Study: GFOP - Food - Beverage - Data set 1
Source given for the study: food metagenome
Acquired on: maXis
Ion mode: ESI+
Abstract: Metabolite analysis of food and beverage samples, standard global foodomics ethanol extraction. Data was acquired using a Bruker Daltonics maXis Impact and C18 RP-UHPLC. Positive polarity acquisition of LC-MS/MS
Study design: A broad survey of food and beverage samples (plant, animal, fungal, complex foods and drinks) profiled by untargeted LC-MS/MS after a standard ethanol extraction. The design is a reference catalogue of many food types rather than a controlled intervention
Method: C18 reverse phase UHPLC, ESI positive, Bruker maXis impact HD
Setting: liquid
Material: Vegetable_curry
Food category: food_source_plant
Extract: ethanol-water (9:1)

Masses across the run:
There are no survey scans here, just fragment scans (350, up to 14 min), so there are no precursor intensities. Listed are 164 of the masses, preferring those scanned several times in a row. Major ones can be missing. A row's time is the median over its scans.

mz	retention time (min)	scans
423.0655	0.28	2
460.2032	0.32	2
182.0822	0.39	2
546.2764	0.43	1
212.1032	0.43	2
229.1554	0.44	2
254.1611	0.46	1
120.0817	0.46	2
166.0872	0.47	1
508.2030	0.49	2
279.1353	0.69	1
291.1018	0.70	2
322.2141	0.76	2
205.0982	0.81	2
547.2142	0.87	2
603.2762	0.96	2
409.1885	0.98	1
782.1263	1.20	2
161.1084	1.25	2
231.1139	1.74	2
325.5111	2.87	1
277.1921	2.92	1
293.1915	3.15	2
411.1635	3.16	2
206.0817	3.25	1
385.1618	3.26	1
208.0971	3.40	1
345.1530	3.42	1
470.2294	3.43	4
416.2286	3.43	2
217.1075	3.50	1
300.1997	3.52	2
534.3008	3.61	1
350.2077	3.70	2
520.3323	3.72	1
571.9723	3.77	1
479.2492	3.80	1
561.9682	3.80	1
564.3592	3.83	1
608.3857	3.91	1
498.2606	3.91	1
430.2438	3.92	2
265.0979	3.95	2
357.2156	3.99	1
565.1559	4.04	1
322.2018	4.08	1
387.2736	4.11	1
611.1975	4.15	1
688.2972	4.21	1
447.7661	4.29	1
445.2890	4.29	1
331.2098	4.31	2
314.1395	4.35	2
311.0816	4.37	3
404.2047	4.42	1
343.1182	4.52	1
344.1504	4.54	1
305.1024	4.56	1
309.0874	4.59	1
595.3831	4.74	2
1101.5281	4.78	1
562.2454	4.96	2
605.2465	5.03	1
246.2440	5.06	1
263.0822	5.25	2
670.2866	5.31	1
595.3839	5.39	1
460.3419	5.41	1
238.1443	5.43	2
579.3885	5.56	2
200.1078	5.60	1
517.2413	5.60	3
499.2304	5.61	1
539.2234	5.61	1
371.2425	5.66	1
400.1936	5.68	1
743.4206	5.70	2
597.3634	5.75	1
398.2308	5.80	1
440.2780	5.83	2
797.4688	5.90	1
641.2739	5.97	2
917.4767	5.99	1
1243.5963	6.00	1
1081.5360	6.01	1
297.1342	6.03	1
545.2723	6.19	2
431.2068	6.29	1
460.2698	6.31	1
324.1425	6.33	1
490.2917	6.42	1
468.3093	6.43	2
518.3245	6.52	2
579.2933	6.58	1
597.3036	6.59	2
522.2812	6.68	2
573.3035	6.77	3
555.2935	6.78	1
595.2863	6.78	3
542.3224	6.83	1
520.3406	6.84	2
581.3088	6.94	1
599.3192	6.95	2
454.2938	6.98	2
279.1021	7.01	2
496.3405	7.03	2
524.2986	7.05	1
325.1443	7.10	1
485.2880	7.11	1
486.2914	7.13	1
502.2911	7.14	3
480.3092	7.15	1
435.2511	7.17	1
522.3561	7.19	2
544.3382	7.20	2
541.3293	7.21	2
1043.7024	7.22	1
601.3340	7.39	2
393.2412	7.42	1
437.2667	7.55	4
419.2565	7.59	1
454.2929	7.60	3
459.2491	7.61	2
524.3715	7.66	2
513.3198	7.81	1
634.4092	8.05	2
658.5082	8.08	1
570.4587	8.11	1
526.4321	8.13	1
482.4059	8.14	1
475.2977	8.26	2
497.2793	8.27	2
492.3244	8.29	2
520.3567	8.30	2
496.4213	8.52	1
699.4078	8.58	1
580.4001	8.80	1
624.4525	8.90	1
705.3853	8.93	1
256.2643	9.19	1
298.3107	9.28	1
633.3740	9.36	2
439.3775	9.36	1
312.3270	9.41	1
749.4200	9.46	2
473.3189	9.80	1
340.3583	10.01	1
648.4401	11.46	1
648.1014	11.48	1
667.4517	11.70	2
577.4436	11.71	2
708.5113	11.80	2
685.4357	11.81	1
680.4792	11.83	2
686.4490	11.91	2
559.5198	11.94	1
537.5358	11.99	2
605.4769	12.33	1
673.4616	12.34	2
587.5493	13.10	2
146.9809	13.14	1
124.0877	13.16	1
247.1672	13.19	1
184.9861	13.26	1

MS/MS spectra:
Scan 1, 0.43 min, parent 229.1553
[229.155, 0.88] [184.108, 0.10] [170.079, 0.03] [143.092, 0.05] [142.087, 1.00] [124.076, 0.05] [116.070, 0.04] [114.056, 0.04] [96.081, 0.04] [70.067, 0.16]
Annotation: [M]+ of C11H21N2O3; best candidate, uncertain: Tmap, CC(C(=O)N1CCCC1C(=O)[O-])[N+](C)(C)C.
Peaks: 96.081 = C6H10N+ | 114.056 = C5H8NO2+ | 124.076 = C7H10NO+ | 142.087 = C7H12NO2+ loss of C4H9NO | 229.155 = precursor
Candidates, with the chance of each: Tmap, CC(C(=O)N1CCCC1C(=O)[O-])[N+](C)(C)C as [M]+ 0.65 | C[N+](C)(C)CCC(=O)N1CCCC1C(=O)O as [M]+ (in silico) 0.03 | not listed 0.32

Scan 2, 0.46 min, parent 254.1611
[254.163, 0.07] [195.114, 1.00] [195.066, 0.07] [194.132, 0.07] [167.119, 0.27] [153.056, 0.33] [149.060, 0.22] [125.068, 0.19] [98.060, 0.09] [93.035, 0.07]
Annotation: [M+H]+ of C11H19N5O2; a weak lead is Verpacamide A, NC(N)=NCCCC1NC(=O)C2CCCN2C1=O or something close to it. A better scan would help confirm this.
Peaks: 98.060 = C5H8NO+ | 167.119 = C9H15N2O+ loss of C2H5N3O | 195.114 = C10H15N2O2+ loss of CH5N3 | 254.163 = precursor

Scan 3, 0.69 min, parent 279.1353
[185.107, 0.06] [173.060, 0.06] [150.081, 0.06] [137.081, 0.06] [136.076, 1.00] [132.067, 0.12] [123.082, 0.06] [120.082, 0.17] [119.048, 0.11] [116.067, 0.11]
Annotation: Tentative: tyrosyl-proline (C14H18N2O4, [M+H]+), NC(Cc1ccc(O)cc1)C(=O)N1CCCC1C(=O)O, or a close isomer. Class: Organic acids and derivatives > Carboxylic acids and derivatives.
Peaks: 120.082 = C8H10N+ | 132.067 = C5H10NO3+ | 136.076 = C8H10NO+

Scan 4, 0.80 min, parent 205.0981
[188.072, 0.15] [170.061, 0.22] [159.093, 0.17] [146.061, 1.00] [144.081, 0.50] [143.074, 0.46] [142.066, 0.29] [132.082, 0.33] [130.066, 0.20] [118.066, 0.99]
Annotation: Tryptophan, C11H12N2O2, [M+H]+, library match (level 2). SMILES c1(CC(N)C(=O)O)c[nH]c2ccccc12. (Organoheterocyclic compounds > Indoles and derivatives).
Peaks: 118.066 = C8H8N+ loss of C3H5NO2 | 130.066 = C9H8N+ indolylmethyl (quinolinium) | 132.082 = C9H10N+ loss of C2H3NO2 | 142.066 = C10H8N+ loss of CH5NO2 | 143.074 = C10H9N+• | 144.081 = C10H10N+ loss of CH3NO2 | 146.061 = C9H8NO+ loss of C2H5NO | 159.093 = C10H11N2+ tryptophan immonium | 170.061 = C11H8NO+ loss of H2O + NH3 | 188.072 = C11H10NO2+ loss of NH3

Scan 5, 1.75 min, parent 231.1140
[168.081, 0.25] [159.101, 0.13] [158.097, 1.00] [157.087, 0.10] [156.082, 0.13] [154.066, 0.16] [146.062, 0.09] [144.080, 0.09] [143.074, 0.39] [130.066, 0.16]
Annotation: Level 2: Tetrahydroharman-3-carboxylic acid | C13H14N2O2 | [M+H]+ | CC1NC(C(=O)O)Cc2c1[nH]c1ccccc21. Class: Harmala alkaloids.
Peaks: 130.066 = C9H8N+ indolylmethyl (quinolinium) | 143.074 = C10H9N+• | 146.062 = C9H8NO+ loss of C4H7NO | 154.066 = C11H8N+ loss of C2H7NO2 | 156.082 = C11H10N+ loss of C2H5NO2 | 158.097 = C11H12N+ loss of C2H3NO2 | 168.081 = C12H10N+ loss of CH5NO2

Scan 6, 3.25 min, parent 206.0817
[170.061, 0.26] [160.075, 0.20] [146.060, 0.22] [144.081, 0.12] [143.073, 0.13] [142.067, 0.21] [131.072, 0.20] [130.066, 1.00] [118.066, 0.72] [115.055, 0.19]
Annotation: C11H11NO3, seen as [M+H]+. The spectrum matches Indolelactic acid, O=C(O)C(O)Cc1c[nH]c2ccccc12 (MSI level 2). Belongs to Organoheterocyclic compounds / Indoles and derivatives.
Peaks: 115.055 = C9H7+ loss of C2H5NO3 | 118.066 = C8H8N+ loss of C3H4O3 | 130.066 = C9H8N+ indolylmethyl (quinolinium) | 143.073 = C10H9N+• | 144.081 = C10H10N+ loss of CH2O3 | 146.060 = C9H8NO+ loss of C2H4O2 | 170.061 = C11H8NO+ loss of 2 H2O

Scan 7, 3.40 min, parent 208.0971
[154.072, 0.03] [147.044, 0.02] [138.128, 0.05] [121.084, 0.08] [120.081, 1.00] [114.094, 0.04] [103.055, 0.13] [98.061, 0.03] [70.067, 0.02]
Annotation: [M+H]+ of C11H13NO3, probably N-acetylphenylalanine, CC(=O)NC(Cc1ccccc1)C(=O)O. Class: Carboxylic acids and derivatives.
Peaks: 103.055 = C8H7+ | 120.081 = C8H10N+ phenylalanine immonium
Candidates for C11H13NO3 [M+H]+, with the chance of each: N-acetylphenylalanine, CC(=O)NC(Cc1ccccc1)C(=O)O 0.89 | not listed 0.11

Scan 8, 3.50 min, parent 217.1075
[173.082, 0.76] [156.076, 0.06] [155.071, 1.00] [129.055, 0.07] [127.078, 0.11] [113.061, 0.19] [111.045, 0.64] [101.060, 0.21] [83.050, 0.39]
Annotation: [M+H]+ of C10H16O5; best candidate, uncertain: Lactone G (AA-DEG), O=C1CCCCC(=O)OCCOCCO1.
Peaks: 83.050 = C5H7O+ | 101.060 = C5H9O2+ | 111.045 = C6H7O2+ | 113.061 = C6H9O2+ | 129.055 = C6H9O3+ loss of C4H8O2 | 155.071 = C8H11O3+ loss of C2H6O2 | 173.082 = C8H13O4+ loss of C2H4O
Candidates for C10H16O5 [M+H]+, with the chance of each: Lactone G (AA-DEG), O=C1CCCCC(=O)OCCOCCO1 0.61 | not listed 0.39

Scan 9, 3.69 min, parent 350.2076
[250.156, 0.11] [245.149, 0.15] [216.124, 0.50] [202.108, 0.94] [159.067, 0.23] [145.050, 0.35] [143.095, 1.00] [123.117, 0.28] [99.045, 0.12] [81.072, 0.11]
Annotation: [M+H]+ of C18H27N3O4; a weak lead is Ile-Ala-Phe, CCC(C)C(N)C(=O)NC(C)C(=O)NC(Cc1ccccc1)C(=O)O or something close to it. A better scan would help confirm this.
Peaks: 99.045 = C5H7O2+ | 123.117 = C9H15+ | 145.050 = C6H9O4+ | 159.067 = C7H11O4+ | 202.108 = C9H16NO4+ | 216.124 = C10H18NO4+ | 250.156 = C13H20N3O2+

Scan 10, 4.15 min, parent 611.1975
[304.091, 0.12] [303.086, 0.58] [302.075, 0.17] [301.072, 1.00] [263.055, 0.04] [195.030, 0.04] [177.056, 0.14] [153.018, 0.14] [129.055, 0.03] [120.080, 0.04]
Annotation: Likely Hesperidin, COc1ccc(C2CC(=O)c3c(O)cc(OC4OC(COC5OC(C)C(O)C(O)C5O)C(O)C(O)C4O)cc3O2)cc1O or a close isomer (C28H34O15, [M+H]+). Class: Flavonoids.
Peaks: 153.018 = C7H5O4+ | 177.056 = C10H9O3+ | 301.072 = C16H13O6+
Candidates for C28H34O15 [M+H]+, with the chance of each: Hesperidin, COc1ccc(C2CC(=O)c3c(O)cc(OC4OC(COC5OC(C)C(O)C(O)C5O)C(O)C(O)C4O)cc3O2)cc1O 0.43 | Neohesperidin, COc1ccc(C2CC(=O)c3c(O)cc(OC4OC(CO)C(O)C(O)C4OC4OC(C)C(O)C(O)C4O)cc3O2)cc1O 0.11 | not listed 0.46

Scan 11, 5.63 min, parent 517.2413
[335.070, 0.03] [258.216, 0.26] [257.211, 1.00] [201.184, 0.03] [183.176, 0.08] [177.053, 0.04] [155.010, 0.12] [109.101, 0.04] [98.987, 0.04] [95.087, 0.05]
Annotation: Tentatively the lipid LPI 12:0 (C21H41O12P, [M+H]+). This ion alone may not settle the call.
Peaks: 183.176 = C12H23O+ | 257.211 = C15H29O3+

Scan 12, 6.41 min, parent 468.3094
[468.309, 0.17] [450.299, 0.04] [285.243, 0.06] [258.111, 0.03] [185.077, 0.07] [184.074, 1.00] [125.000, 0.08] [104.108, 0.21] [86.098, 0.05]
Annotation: Fragments are those of a lysophosphatidylcholine. Mass fits LPC 14:0, C22H46NO7P, as [M+H]+.
Peaks: 86.098 = C5H12N+ | 104.108 = C5H14NO+ | 125.000 = C2H6O4P+ | 184.074 = C5H15NO4P+ | 285.243 = C17H33O3+ | 450.299 = C22H45NO6P+ loss of H2O | 468.309 = precursor

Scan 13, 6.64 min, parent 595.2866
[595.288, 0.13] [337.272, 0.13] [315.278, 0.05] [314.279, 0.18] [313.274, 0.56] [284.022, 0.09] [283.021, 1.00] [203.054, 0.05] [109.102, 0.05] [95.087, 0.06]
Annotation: Probably LPI 16:0, C25H49O12P, as [M+Na]+.
Peaks: 95.087 = C7H11+ | 109.102 = C8H13+ | 203.054 = C6H12NaO6+ | 313.274 = C19H37O3+ | 337.272 = C19H38NaO3+ | 595.288 = precursor

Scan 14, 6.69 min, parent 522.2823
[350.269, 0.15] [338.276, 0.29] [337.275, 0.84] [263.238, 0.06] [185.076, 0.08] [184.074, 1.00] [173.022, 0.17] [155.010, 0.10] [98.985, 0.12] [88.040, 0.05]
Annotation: Tentatively the lipid LPS 18:2 (C24H44NO9P, [M+H]+).
Peaks: 88.040 = C3H6NO2+ | 98.985 = H4O4P+ | 155.010 = C3H8O5P+ | 173.022 = C3H10O6P+ | 184.074 = C5H15NO4P+ | 263.238 = C18H31O+ | 337.275 = C21H37O3+ | 350.269 = C21H36NO3+

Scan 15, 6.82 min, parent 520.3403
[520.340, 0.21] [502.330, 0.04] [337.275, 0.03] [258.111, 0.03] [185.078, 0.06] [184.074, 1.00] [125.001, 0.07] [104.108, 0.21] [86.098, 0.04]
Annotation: Fragments are those of a lysophosphatidylcholine. Mass fits LPC 18:2, C26H50NO7P, as [M+H]+.
Peaks: 104.108 = C5H14NO+ | 125.001 = C2H6O4P+ | 184.074 = C5H15NO4P+ | 502.330 = C26H49NO6P+ loss of H2O | 520.340 = precursor

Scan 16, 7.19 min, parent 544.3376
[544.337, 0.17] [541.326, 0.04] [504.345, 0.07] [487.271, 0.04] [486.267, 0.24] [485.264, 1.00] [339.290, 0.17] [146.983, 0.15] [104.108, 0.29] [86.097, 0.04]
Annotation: [M+Na]+ of C26H52NO7P. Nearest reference: LPC 18:1; the fit is partial.
Peaks: 86.097 = C5H12N+ | 104.108 = C5H14NO+ | 146.983 = C2H5NaO4P+ | 485.264 = C23H43NaO7P+ loss of C3H9N

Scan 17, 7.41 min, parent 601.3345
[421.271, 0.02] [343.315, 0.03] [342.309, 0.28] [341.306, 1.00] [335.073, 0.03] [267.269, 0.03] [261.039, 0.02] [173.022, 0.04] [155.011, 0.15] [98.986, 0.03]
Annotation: Probably LPI 18:0, C27H53O12P, as [M+H]+.
Peaks: 155.011 = C3H8O5P+ | 173.022 = C3H10O6P+ | 341.306 = C21H41O3+

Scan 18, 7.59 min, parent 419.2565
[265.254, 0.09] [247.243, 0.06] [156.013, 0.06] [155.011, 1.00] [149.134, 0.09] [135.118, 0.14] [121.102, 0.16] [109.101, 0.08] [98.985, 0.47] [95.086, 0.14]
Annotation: [M+H]+ of C21H39O6P; a weak lead is CPA(18:1(9Z)/0:0), CCCCCCCCC=CCCCCCCCC(=O)OCC1COP(=O)(O)O1 or something close to it.
Peaks: 95.086 = C7H11+ | 98.985 = H4O4P+ | 121.102 = C9H13+ | 135.118 = C10H15+ | 149.134 = C11H17+ | 155.011 = C3H8O5P+ | 247.243 = C18H31+ | 265.254 = C18H33O+

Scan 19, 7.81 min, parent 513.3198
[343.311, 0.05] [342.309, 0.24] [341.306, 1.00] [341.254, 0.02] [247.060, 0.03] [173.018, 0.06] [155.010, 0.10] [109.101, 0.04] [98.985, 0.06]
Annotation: Probably LPG 18:0, C24H49O9P, as [M+H]+.
Peaks: 98.985 = H4O4P+ | 341.306 = C21H41O3+

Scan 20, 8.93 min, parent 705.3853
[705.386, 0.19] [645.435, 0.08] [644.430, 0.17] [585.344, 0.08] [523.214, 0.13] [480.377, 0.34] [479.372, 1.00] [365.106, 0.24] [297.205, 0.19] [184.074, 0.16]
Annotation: Tentatively the lipid SQDG 24:0 (C33H62O12S, [M+Na]+).
Peaks: 297.205 = C15H30NaO4+ | 705.386 = precursor

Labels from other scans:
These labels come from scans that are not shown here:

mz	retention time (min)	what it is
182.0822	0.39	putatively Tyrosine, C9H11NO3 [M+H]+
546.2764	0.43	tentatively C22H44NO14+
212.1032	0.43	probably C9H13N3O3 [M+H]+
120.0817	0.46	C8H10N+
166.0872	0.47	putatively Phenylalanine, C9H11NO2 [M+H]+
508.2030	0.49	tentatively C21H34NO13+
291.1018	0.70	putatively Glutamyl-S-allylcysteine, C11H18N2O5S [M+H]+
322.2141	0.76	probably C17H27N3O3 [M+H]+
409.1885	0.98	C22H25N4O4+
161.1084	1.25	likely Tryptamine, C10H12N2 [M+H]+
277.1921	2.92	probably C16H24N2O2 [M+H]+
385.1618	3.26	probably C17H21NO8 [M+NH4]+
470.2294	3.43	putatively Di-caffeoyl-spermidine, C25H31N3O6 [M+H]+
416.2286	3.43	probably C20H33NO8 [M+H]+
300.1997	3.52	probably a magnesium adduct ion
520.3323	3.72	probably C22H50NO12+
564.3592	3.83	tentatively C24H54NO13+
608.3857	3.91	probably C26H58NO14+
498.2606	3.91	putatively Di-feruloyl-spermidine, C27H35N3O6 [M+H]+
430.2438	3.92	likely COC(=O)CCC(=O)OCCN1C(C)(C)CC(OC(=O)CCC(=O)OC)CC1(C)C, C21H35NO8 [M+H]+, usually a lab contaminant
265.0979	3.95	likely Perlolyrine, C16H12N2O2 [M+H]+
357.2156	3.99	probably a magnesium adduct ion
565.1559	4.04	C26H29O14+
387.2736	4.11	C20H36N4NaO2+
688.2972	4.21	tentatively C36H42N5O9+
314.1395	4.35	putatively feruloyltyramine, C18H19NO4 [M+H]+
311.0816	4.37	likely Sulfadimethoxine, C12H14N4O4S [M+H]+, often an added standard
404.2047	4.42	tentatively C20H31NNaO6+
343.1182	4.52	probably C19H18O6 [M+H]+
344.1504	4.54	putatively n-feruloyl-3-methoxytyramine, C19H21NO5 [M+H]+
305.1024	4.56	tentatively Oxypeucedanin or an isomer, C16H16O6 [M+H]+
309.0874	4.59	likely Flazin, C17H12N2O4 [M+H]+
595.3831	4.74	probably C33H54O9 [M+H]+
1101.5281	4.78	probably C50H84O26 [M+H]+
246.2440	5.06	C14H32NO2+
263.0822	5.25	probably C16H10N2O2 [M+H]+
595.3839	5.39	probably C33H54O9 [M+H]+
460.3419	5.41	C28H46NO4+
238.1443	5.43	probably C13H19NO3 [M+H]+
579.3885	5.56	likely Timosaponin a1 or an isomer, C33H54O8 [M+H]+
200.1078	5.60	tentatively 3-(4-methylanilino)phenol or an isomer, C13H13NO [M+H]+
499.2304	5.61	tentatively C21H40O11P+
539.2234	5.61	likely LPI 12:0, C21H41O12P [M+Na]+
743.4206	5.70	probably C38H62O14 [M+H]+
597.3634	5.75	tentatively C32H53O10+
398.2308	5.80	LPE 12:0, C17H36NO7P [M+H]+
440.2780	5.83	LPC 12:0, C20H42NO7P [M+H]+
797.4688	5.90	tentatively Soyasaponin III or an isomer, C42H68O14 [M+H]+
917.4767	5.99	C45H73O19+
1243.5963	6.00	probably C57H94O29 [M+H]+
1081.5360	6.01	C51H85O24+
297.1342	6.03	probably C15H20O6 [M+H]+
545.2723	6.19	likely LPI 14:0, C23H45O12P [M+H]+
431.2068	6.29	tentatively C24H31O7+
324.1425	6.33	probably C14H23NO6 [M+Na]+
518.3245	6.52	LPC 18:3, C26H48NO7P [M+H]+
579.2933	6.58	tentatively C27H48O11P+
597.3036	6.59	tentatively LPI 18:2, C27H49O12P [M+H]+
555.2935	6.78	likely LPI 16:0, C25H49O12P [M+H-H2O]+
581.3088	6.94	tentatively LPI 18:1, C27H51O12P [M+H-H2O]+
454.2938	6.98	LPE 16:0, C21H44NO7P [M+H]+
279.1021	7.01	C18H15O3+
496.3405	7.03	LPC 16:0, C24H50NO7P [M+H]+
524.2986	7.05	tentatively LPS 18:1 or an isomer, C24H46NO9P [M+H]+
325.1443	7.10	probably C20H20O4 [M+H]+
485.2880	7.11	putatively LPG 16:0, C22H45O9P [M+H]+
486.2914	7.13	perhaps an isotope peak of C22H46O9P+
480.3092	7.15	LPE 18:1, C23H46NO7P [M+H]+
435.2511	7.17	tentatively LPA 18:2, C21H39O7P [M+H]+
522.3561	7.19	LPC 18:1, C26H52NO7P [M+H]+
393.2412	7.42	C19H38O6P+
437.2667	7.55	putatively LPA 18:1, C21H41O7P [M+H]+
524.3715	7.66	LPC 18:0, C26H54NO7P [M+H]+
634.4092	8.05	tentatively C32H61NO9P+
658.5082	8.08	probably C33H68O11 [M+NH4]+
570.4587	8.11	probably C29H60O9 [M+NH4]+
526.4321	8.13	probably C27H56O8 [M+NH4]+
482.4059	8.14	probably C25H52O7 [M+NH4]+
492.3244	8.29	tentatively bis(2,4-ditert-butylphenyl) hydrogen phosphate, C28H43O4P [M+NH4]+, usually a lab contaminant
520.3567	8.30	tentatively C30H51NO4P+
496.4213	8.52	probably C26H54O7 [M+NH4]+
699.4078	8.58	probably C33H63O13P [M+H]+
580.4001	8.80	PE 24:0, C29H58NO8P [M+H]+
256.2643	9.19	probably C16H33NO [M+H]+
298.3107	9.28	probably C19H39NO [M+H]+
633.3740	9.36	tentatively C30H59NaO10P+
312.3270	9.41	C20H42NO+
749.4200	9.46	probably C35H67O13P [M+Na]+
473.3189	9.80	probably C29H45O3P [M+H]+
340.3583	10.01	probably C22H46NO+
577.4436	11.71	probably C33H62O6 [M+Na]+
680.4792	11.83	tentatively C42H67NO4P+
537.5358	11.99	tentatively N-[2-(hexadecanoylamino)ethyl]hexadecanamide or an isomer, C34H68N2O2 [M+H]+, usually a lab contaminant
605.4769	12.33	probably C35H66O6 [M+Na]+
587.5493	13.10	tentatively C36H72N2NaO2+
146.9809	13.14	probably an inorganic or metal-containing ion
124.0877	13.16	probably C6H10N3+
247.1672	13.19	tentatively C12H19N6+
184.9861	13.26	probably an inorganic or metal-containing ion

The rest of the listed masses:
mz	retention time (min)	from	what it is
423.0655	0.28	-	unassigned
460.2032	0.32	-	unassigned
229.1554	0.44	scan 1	tentatively Tmap, C11H21N2O3 [M]+
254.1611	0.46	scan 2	tentatively Verpacamide A or an isomer, C11H19N5O2 [M+H]+
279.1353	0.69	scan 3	tentatively tyrosyl-proline or an isomer, C14H18N2O4 [M+H]+
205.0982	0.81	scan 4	putatively Tryptophan, C11H12N2O2 [M+H]+
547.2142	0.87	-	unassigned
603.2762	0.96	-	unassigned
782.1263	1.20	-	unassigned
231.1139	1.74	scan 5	putatively Tetrahydroharman-3-carboxylic acid, C13H14N2O2 [M+H]+
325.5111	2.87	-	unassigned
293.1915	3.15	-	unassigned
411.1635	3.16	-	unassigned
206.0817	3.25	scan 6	putatively Indolelactic acid, C11H11NO3 [M+H]+
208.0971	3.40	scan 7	likely N-acetylphenylalanine, C11H13NO3 [M+H]+
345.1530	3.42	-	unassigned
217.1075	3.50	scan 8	tentatively Lactone G (AA-DEG), C10H16O5 [M+H]+, usually a lab contaminant
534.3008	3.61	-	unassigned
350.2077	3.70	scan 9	tentatively Ile-Ala-Phe or an isomer, C18H27N3O4 [M+H]+
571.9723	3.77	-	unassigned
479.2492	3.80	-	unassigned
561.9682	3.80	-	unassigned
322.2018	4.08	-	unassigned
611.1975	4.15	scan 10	likely Hesperidin or an isomer, C28H34O15 [M+H]+
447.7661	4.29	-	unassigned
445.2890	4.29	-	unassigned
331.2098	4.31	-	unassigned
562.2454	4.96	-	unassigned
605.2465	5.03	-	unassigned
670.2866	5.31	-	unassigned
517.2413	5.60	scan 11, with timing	probably [M+H]+ of the molecule that gives 539.2234 (likely LPI 12:0)
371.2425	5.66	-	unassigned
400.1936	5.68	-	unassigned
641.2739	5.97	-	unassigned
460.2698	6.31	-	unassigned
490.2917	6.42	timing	probably [M+Na]+ of the molecule that gives 468.3093 (LPC 14:0)
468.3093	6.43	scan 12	LPC 14:0, C22H46NO7P [M+H]+
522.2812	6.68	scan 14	tentatively LPS 18:2, C24H44NO9P [M+H]+
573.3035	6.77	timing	probably [M+H]+ of the molecule that gives 595.2863 (likely LPI 16:0)
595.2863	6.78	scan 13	likely LPI 16:0, C25H49O12P [M+Na]+
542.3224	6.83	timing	probably [M+Na]+ of the molecule that gives 520.3406 (LPC 18:2)
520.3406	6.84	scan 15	LPC 18:2, C26H50NO7P [M+H]+
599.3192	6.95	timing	probably [M+H]+ of the molecule that gives 581.3088 (tentatively LPI 18:1)
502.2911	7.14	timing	probably [M+Na]+ of the molecule that gives 480.3092 (LPE 18:1)
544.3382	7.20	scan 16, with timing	probably [M+Na]+ of the molecule that gives 522.3561 (LPC 18:1)
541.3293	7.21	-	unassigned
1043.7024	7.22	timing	probably [2M+H]+ of the molecule that gives 522.3561 (LPC 18:1)
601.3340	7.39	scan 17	likely LPI 18:0, C27H53O12P [M+H]+
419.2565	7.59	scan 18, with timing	tentatively CPA(18:1(9Z)/0:0) or an isomer, C21H39O6P [M+H]+, though it may just be [M+H-H2O]+ of the molecule that gives 437.2667 (putatively LPA 18:1)
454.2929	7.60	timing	probably [M+NH4]+ of the molecule that gives 437.2667 (putatively LPA 18:1)
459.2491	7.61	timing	probably [M+Na]+ of the molecule that gives 437.2667 (putatively LPA 18:1)
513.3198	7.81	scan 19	likely LPG 18:0, C24H49O9P [M+H]+
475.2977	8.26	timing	probably [M+H]+ of the molecule that gives 492.3244 (C28H43O4P), usually a lab contaminant
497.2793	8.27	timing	probably [M+Na]+ of the molecule that gives 492.3244 (C28H43O4P), usually a lab contaminant
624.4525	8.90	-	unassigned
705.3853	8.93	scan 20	tentatively SQDG 24:0, C33H62O12S [M+Na]+
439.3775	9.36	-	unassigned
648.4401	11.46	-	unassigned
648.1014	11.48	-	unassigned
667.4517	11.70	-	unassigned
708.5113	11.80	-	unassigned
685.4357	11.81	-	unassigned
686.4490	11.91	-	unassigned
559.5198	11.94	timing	probably [M+Na]+ of the molecule that gives 537.5358 (tentatively N-[2-(hexadecanoylamino)ethyl]hexadecanamide or an isomer), usually a lab contaminant
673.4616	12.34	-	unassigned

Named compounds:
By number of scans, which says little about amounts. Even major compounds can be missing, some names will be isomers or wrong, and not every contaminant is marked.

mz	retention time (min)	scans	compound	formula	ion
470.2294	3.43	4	putatively Di-caffeoyl-spermidine	C25H31N3O6	[M+H]+
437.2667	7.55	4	putatively LPA 18:1	C21H41O7P	[M+H]+
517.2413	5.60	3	likely LPI 12:0	C21H41O12P	probably [M+H]+
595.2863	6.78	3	likely LPI 16:0	C25H49O12P	[M+Na]+
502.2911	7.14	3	LPE 18:1	C23H46NO7P	probably [M+Na]+
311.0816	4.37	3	likely Sulfadimethoxine, often an added standard	C12H14N4O4S	[M+H]+
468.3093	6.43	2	LPC 14:0	C22H46NO7P	[M+H]+
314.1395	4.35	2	putatively feruloyltyramine	C18H19NO4	[M+H]+
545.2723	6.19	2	likely LPI 14:0	C23H45O12P	[M+H]+
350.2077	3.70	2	tentatively Ile-Ala-Phe or an isomer	C18H27N3O4	[M+H]+
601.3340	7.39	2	likely LPI 18:0	C27H53O12P	[M+H]+
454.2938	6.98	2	LPE 16:0	C21H44NO7P	[M+H]+
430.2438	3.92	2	likely COC(=O)CCC(=O)OCCN1C(C)(C)CC(OC(=O)CCC(=O)OC)CC1(C)C, usually a lab contaminant	C21H35NO8	[M+H]+
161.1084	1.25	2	likely Tryptamine	C10H12N2	[M+H]+
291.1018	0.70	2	putatively Glutamyl-S-allylcysteine	C11H18N2O5S	[M+H]+
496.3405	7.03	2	LPC 16:0	C24H50NO7P	[M+H]+
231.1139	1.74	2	putatively Tetrahydroharman-3-carboxylic acid	C13H14N2O2	[M+H]+
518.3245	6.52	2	LPC 18:3	C26H48NO7P	[M+H]+
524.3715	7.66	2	LPC 18:0	C26H54NO7P	[M+H]+
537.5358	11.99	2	tentatively N-[2-(hexadecanoylamino)ethyl]hexadecanamide or an isomer, usually a lab contaminant	C34H68N2O2	[M+H]+
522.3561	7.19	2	LPC 18:1	C26H52NO7P	[M+H]+
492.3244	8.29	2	tentatively bis(2,4-ditert-butylphenyl) hydrogen phosphate, usually a lab contaminant	C28H43O4P	[M+NH4]+
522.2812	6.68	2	tentatively LPS 18:2	C24H44NO9P	[M+H]+
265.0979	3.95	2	likely Perlolyrine	C16H12N2O2	[M+H]+
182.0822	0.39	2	putatively Tyrosine	C9H11NO3	[M+H]+
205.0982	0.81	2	putatively Tryptophan	C11H12N2O2	[M+H]+
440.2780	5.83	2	LPC 12:0	C20H42NO7P	[M+H]+
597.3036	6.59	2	tentatively LPI 18:2	C27H49O12P	[M+H]+
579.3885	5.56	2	likely Timosaponin a1 or an isomer	C33H54O8	[M+H]+
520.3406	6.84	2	LPC 18:2	C26H50NO7P	[M+H]+
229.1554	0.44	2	tentatively Tmap	C11H21N2O3	[M]+
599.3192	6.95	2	tentatively LPI 18:1	C27H51O12P	probably [M+H]+
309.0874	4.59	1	likely Flazin	C17H12N2O4	[M+H]+
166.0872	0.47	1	putatively Phenylalanine	C9H11NO2	[M+H]+
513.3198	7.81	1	likely LPG 18:0	C24H49O9P	[M+H]+
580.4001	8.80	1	PE 24:0	C29H58NO8P	[M+H]+
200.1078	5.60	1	tentatively 3-(4-methylanilino)phenol or an isomer	C13H13NO	[M+H]+
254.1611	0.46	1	tentatively Verpacamide A or an isomer	C11H19N5O2	[M+H]+
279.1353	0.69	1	tentatively tyrosyl-proline or an isomer	C14H18N2O4	[M+H]+
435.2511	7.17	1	tentatively LPA 18:2	C21H39O7P	[M+H]+
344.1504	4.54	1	putatively n-feruloyl-3-methoxytyramine	C19H21NO5	[M+H]+
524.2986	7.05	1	tentatively LPS 18:1 or an isomer	C24H46NO9P	[M+H]+
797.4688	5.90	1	tentatively Soyasaponin III or an isomer	C42H68O14	[M+H]+
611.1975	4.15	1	likely Hesperidin or an isomer	C28H34O15	[M+H]+
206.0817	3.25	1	putatively Indolelactic acid	C11H11NO3	[M+H]+
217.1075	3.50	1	tentatively Lactone G (AA-DEG), usually a lab contaminant	C10H16O5	[M+H]+
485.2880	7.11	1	putatively LPG 16:0	C22H45O9P	[M+H]+
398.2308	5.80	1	LPE 12:0	C17H36NO7P	[M+H]+
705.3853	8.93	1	tentatively SQDG 24:0	C33H62O12S	[M+Na]+
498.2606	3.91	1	putatively Di-feruloyl-spermidine	C27H35N3O6	[M+H]+
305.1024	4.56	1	tentatively Oxypeucedanin or an isomer	C16H16O6	[M+H]+
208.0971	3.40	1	likely N-acetylphenylalanine	C11H13NO3	[M+H]+